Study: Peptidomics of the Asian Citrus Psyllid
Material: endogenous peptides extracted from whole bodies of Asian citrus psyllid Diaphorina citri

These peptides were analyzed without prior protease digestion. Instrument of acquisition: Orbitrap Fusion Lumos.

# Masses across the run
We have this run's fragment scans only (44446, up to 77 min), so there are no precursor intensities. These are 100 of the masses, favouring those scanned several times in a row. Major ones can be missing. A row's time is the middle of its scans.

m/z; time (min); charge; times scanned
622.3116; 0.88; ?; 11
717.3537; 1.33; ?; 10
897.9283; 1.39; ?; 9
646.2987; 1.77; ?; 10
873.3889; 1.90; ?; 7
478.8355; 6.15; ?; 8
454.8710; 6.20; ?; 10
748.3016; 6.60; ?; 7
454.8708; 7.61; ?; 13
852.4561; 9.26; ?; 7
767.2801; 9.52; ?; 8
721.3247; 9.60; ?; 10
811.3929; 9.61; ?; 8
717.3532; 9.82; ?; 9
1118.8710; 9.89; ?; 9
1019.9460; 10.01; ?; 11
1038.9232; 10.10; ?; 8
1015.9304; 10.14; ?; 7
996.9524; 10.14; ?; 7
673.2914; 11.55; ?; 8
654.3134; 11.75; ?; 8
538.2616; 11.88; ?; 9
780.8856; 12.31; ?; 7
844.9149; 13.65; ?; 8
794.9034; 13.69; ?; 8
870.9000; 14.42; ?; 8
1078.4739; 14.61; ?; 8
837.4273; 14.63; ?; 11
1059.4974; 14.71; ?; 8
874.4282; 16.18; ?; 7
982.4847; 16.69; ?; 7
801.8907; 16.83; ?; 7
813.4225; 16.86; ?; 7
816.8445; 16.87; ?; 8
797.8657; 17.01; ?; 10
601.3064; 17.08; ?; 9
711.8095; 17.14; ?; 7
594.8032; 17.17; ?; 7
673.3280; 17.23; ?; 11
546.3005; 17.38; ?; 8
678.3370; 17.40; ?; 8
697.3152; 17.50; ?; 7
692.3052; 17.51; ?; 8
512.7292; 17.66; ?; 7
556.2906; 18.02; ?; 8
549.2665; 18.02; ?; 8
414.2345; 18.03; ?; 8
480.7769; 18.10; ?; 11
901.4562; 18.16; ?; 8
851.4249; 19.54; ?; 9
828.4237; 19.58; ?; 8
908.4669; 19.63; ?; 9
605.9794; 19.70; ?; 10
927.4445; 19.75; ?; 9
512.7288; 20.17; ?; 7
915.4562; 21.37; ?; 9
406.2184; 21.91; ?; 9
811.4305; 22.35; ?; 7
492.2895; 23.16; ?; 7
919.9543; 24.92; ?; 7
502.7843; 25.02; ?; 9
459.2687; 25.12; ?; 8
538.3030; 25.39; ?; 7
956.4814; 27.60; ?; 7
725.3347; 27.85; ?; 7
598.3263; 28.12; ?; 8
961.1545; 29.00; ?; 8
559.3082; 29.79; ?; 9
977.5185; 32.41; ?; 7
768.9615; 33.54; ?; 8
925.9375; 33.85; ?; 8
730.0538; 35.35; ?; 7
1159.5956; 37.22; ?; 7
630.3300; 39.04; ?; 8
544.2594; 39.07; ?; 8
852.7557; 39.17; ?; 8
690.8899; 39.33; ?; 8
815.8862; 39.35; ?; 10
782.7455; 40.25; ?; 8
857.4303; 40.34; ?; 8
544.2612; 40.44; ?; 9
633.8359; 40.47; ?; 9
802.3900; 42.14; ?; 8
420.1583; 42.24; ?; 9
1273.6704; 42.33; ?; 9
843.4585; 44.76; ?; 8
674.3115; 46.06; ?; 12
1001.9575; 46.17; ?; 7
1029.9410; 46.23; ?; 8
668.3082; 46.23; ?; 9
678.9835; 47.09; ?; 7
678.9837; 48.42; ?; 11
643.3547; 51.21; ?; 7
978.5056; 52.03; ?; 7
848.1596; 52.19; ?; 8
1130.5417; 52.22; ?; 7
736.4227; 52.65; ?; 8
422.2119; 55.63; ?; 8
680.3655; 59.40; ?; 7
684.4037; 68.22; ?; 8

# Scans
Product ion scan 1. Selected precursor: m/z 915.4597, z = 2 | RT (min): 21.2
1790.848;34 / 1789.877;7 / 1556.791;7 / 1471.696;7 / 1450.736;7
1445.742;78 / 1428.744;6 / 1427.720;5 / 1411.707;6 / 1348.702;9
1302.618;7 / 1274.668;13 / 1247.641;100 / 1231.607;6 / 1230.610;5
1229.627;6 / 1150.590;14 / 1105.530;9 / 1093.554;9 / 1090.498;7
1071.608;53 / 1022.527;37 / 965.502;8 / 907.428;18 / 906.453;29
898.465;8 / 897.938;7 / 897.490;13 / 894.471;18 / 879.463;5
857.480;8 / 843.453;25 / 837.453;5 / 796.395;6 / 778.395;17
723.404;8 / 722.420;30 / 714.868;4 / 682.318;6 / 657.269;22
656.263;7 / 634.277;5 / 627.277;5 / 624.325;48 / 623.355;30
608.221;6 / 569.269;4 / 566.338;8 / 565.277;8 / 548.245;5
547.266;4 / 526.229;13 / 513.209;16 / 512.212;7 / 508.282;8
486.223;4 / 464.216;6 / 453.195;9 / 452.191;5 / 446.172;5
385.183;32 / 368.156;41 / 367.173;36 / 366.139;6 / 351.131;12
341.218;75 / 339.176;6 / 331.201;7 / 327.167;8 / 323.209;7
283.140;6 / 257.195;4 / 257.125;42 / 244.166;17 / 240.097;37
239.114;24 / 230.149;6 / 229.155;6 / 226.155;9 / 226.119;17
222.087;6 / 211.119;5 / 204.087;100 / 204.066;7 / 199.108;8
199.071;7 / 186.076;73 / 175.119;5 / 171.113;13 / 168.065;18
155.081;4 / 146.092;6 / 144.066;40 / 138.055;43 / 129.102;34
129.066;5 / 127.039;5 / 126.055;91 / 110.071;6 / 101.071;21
Labelled peaks:
- y2, 244.166
- y3, 341.218
- y5, 566.338
- y6, 623.355
- y7, 722.420
- y8, 837.453
- y9, 894.471
- y10, 965.502
- y11, 1022.527
- y12, 1093.554
- y13, 1150.590
- y14, 1247.641
- y14(2+), 624.325
- y15, 1348.702
- y16, 1445.742
- b2, 257.125
- b3, 385.183
- y1-18, 129.102
- y2-18, 226.155
- y3-18, 323.209
- y14-18, 1229.627
- y14-17, 1230.610
- y16-18, 1427.720
- y16-17(2+), 714.868
- y17-17, 1556.791
- y17-18(2+), 778.395
- b2-18, 239.114
- b2-17, 240.097
- b3-18, 367.173
- b3-17, 368.156
- b5-18, 565.277
- b12-18, 1090.498
- b16-18, 1471.696
- a1, 101.071
- precursor-18(2+), 906.453
- internal GA, 129.066
- internal PG, 155.081
- internal PT-28, 171.113
- internal PT, 199.108
- internal QP, 226.119
- internal GPQ, 283.140
- internal QPT, 327.167
- y14-17+i, 1231.607
Possible identities:
- QQQPTPGAGAGDVGPQPPK	0.99

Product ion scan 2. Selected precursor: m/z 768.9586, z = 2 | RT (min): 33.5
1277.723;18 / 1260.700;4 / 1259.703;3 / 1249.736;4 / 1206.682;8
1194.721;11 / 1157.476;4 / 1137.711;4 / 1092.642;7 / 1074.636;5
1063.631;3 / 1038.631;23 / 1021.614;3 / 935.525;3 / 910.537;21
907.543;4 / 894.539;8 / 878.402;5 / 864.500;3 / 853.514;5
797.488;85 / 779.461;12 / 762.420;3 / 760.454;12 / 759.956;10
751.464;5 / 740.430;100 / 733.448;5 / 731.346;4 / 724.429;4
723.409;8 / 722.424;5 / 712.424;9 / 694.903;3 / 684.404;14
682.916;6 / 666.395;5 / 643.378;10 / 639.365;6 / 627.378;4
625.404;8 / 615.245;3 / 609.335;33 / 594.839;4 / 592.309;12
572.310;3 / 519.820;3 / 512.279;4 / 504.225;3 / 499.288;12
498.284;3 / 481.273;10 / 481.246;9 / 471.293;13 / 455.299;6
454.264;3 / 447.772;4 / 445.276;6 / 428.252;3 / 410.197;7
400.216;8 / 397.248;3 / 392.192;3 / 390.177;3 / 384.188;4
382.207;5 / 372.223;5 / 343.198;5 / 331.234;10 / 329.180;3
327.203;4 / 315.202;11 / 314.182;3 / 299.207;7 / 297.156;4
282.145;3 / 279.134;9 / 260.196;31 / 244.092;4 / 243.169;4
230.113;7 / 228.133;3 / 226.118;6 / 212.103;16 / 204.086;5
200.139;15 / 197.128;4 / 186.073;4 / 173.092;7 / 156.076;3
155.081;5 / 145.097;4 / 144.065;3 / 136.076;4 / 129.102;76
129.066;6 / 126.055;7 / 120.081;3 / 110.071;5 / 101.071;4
Labelled peaks:
- y2, 260.196
- y3, 331.234
- y4, 445.276
- y6, 643.378
- y7, 740.430
- y8, 853.514
- y9, 910.537
- y10, 1038.631
- y10(2+), 519.820
- y12, 1194.721
- y14(2+), 682.916
- b2, 173.092
- b3, 230.113
- b4, 343.198
- b5, 400.216
- b6, 499.288
- b7, 627.378
- b8, 684.404
- b9, 797.488
- b10, 894.539
- b10(2+), 447.772
- b12, 1092.642
- b13, 1206.682
- b14, 1277.723
- b14(2+), 639.365
- y2-17, 243.169
- y4-17, 428.252
- y7-18, 722.424
- y7-17, 723.409
- y15-18(2+), 724.429
- b2-18, 155.081
- b3-18, 212.103
- b5-18, 382.207
- b6-18, 481.273
- b8-18, 666.395
- b12-18, 1074.636
- b13-18(2+), 594.839
- b14-18, 1259.703
- b14-17, 1260.700
- b15-17(2+), 694.903
- a2, 145.097
- a4, 315.202
- a5, 372.223
- a6, 471.293
- precursor-18(2+), 759.956
- internal AK, 200.139
- internal GLG, 228.133
- internal KGL, 299.207
- internal NAK, 314.182
- internal GLGV, 327.203
- internal TGLG, 329.180
- internal PTNA, 384.188
- internal PTNAK, 512.279
- internal PPTNAK, 609.335
- precursor-18(2+)+i, 760.454
Possible identities:
- ATGLGVKGLPPTNAKL	0.99

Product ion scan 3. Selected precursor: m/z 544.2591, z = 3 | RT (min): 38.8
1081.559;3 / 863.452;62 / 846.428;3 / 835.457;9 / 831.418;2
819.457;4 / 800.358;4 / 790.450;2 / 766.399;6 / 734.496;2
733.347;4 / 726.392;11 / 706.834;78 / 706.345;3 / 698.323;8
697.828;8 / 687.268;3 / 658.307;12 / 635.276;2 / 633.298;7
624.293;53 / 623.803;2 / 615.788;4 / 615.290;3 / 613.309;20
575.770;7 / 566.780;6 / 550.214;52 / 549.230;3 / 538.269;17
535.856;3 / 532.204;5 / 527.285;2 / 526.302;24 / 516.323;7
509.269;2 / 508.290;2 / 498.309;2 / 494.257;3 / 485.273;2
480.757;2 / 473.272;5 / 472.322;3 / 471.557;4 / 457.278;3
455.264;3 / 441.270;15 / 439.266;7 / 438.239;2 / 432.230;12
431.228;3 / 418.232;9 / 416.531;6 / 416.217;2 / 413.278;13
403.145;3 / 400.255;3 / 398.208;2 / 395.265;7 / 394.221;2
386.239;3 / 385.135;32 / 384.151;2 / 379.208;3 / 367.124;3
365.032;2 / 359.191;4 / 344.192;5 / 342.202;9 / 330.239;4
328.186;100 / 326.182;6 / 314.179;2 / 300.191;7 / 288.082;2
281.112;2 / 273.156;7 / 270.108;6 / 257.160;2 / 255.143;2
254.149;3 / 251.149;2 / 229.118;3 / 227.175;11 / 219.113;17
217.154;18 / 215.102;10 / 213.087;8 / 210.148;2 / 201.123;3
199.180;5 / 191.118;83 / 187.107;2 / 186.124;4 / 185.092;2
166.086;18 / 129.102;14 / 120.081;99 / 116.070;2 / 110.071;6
Labelled peaks:
- y1, 166.086
- y2, 281.112
- y5, 550.214
- y6, 687.268
- y7, 800.358
- y11(2+), 658.307
- y12(2+), 706.834
- y12(3+), 471.557
- b2, 219.113
- b7, 831.418
- b9, 1081.559
- b13(2+), 733.347
- y5-18, 532.204
- y12-18(2+), 697.828
- y12-17(2+), 698.323
- a2, 191.118
- internal PDG, 270.108
- internal DGD, 288.082
- internal PDGD, 385.135
- internal PPRFD, 613.309
- internal PPRFDL, 726.392
- internal PRFDLH, 766.399
- Imm-H, 110.071
- Imm-F, 120.081
Possible identities:
- AFPPRFDLHPDGDF	0.99

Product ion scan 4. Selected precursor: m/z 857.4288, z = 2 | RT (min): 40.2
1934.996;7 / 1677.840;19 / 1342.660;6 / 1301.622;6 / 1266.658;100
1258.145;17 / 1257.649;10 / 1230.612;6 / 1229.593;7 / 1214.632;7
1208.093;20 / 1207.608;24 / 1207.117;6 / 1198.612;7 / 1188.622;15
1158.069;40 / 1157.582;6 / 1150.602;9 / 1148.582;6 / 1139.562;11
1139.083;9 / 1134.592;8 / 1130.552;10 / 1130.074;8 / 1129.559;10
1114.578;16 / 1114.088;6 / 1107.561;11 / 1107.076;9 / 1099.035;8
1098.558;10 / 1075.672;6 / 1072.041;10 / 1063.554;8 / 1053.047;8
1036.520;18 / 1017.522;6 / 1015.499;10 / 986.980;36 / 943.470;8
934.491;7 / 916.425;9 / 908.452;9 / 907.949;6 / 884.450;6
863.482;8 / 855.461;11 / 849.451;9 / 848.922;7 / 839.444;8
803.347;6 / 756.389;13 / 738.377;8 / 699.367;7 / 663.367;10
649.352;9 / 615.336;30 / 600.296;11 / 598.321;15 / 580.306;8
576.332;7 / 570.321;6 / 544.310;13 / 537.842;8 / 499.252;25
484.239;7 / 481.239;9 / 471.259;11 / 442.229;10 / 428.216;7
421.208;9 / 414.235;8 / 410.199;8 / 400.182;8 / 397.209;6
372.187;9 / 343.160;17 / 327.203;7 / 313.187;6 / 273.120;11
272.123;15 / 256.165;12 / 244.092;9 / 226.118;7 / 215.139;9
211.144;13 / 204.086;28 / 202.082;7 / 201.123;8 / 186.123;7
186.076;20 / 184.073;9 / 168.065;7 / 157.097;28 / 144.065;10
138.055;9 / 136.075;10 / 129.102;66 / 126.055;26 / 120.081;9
Labelled peaks:
- y6, 803.347
- y7, 916.425
- y8, 1015.499
- y9, 1114.578
- y10, 1229.593
- y11, 1342.660
- b2, 202.082
- b3, 273.120
- b4, 372.187
- b6, 600.296
- b7, 699.367
- b11(2+), 598.321
- y8-18(2+), 499.252
- b2-18, 184.073
- precursor-17(2+), 848.922
- Imm-F, 120.081
Possible identities:
- NSAVLDVVIFHRDDN	0.90

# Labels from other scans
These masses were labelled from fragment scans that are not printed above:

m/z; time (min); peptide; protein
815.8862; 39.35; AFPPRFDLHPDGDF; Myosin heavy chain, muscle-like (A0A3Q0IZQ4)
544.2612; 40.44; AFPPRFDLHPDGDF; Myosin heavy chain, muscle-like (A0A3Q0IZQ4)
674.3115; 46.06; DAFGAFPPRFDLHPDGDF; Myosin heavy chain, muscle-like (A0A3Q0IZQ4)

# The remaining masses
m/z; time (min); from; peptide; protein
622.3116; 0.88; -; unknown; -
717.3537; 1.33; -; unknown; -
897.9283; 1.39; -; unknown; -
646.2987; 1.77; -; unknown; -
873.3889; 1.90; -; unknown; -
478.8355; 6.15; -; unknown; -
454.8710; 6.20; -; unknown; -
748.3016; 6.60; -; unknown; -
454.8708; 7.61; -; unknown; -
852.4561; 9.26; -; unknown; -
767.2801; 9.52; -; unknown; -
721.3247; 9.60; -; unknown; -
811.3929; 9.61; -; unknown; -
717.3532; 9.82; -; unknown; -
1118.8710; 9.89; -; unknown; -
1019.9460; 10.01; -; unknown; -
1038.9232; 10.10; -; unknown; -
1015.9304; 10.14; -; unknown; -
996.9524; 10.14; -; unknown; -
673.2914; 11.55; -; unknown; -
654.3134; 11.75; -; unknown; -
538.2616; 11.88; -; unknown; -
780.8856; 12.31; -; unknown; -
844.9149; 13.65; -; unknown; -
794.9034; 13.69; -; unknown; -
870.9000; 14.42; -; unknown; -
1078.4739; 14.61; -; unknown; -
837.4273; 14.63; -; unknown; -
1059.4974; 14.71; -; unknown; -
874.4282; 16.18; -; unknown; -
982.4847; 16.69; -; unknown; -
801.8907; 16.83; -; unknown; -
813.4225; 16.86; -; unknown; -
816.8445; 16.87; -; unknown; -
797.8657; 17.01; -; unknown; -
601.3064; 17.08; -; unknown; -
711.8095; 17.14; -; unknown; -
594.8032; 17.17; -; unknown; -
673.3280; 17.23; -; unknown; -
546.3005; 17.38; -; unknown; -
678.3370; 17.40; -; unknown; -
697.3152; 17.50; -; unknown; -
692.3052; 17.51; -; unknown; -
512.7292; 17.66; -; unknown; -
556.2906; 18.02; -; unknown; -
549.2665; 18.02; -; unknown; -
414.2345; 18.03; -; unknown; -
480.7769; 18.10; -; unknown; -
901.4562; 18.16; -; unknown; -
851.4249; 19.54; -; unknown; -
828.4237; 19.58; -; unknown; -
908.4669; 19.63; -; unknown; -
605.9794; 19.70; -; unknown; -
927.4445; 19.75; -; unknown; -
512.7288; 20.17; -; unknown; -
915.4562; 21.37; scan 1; QQQPTPGAGAGDVGPQPPK; Glutenin, high molecular weight subunit PW212 (A0A1S4ELP8)
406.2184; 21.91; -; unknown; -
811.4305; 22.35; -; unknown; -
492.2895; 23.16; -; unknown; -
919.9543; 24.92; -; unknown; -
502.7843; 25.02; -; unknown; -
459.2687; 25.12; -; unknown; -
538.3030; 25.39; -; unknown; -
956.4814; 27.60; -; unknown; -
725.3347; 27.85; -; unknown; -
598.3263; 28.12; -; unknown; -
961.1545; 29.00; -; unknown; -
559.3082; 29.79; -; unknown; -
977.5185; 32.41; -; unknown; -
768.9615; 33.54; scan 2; ATGLGVKGLPPTNAKL; Regucalcin-like (A0A3Q0JE89)
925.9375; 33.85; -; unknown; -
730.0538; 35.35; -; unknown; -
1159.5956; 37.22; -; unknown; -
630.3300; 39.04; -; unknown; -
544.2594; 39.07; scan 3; AFPPRFDLHPDGDF; Myosin heavy chain, muscle-like (A0A3Q0IZQ4)
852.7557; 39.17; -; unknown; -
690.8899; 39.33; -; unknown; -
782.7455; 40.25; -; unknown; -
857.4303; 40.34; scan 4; NSAVLDVVIFHRDDN; Allergen Cr-PI (A0A1S4EI64)
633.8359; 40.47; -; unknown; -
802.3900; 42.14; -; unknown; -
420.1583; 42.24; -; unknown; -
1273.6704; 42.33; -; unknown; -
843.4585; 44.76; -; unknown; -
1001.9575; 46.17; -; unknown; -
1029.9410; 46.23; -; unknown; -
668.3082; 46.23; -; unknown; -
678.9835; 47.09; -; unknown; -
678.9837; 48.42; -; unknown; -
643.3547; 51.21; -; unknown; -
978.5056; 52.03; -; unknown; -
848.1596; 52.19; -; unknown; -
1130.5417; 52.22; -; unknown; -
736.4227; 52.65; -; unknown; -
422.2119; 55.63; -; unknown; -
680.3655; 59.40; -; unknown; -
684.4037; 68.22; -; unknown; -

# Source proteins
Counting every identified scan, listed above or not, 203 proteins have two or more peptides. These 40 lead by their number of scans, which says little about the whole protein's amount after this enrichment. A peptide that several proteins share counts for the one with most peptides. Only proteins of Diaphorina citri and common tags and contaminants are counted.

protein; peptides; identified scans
Myosin heavy chain, muscle-like (LOC103512418, A0A3Q0IZQ4); 7; 112
Allergen Cr-PI (LOC103514781, A0A1S4EI64); 47; 92
Predicted GPI-anchored protein 58 (LOC103521595, A0A1S4EQ87); 33; 58
Uncharacterized protein LOC108253501 (LOC108253501, A0A1S4ELN8); 19; 58
Death-associated protein 1 (LOC103518836, A0A1S3DJB6); 17; 38
Neuropeptide PDF (A0A2U9PFS5); 24; 36
ER degradation-enhancing alpha-mannosidase-like protein 1 (LOC103510601, A0A3Q0IWM0); 8; 35
Cathepsin L-like protein (A0A6G7S618); 20; 29
Putative mitochondrial NADH dehydrogenase (Ubiquinone) 1 alpha subcomplex (Q0PXZ1); 13; 29
Citrate synthase (LOC103505689, A0A1S3CUV0); 11; 29
Alpha-endosulfine (LOC103520391, A0A1S3DKE3); 14; 27
AstB (A0A2U9PFQ0); 16; 24
Probable 4-coumarate--CoA ligase 1 (LOC103505627, A0A3Q0IPY3); 8; 24
Uncharacterized protein LOC103507921 isoform X2 (LOC103507921, A0A3Q0IVQ9); 6; 24
Uncharacterized protein LOC113468189 (LOC113468189, A0A3Q0IWZ0); 10; 23
Proteoglycan 4-like (LOC103524980, A0A3Q0INY9); 13; 22
thioredoxin-dependent peroxiredoxin (LOC103507521, A0A1S4E9G9); 11; 22
Titin homolog (LOC103514197, A0A3Q0J3N5); 12; 21
Glyceraldehyde-3-phosphate dehydrogenase (LOC103516640, A0A1S4EKC4); 10; 21
Eukaryotic translation initiation factor 3 subunit A (LOC103510513, A0A1S3D369); 10; 18
PDZ and LIM domain protein 3 isoform X1 (LOC103517780, A0A1S3DG36); 9; 18
Neuropeptide PK (A0A2U9PFZ4); 8; 17
Protein lethal(2)essential for life-like (LOC103523529, A0A1S3DSB7); 6; 17
Regucalcin-like (LOC103519478, A0A3Q0JE89); 3; 17
Thymosin beta-like (LOC103524327, A0A1S3DTB0); 8; 16
Thymosin beta (LOC103524312, A0A1S4ES95); 6; 16
Dihydrolipoamide acetyltransferase component of pyruvate dehydrogenase complex (LOC103512808, A0A3Q0J0I9); 10; 15
Protein obstructor-E (LOC103506532, A0A1S3CWB5); 8; 15
ATP synthase-coupling factor 6, mitochondrial (LOC103507338, A0A1S3CXW6); 5; 15
Allatostatins (LOC103513243, A0A2U9PG55); 10; 14
40S ribosomal protein S10-like (LOC103519819, Q0PXY1); 8; 14
Programmed cell death 6-interacting protein (LOC103509123, A0A3Q0IXC5); 6; 14
Uncharacterized protein LOC103515738 isoform X1 (LOC103515738, A0A1S3DC18); 3; 14
Uncharacterized protein LOC108253232 (LOC108253232, A0A3Q0JB07); 11; 13
Uncharacterized protein LOC113469268 (LOC113469268, A0A3Q0J7F0); 10; 13
Uncharacterized protein LOC103515486 (LOC103515486, A0A1S3DC36); 9; 13
Cuticle protein 7-like (LOC103519424, A0A1S3DIR9); 7; 12
Transgelin (LOC103518515, A0A1S3DH29); 6; 12
Uncharacterized protein LOC113472191 isoform X1 (LOC113472191, A0A3Q0JGY9); 6; 12
Alpha-crystallin B chain (LOC103518597, A0A1S4EMS5); 5; 12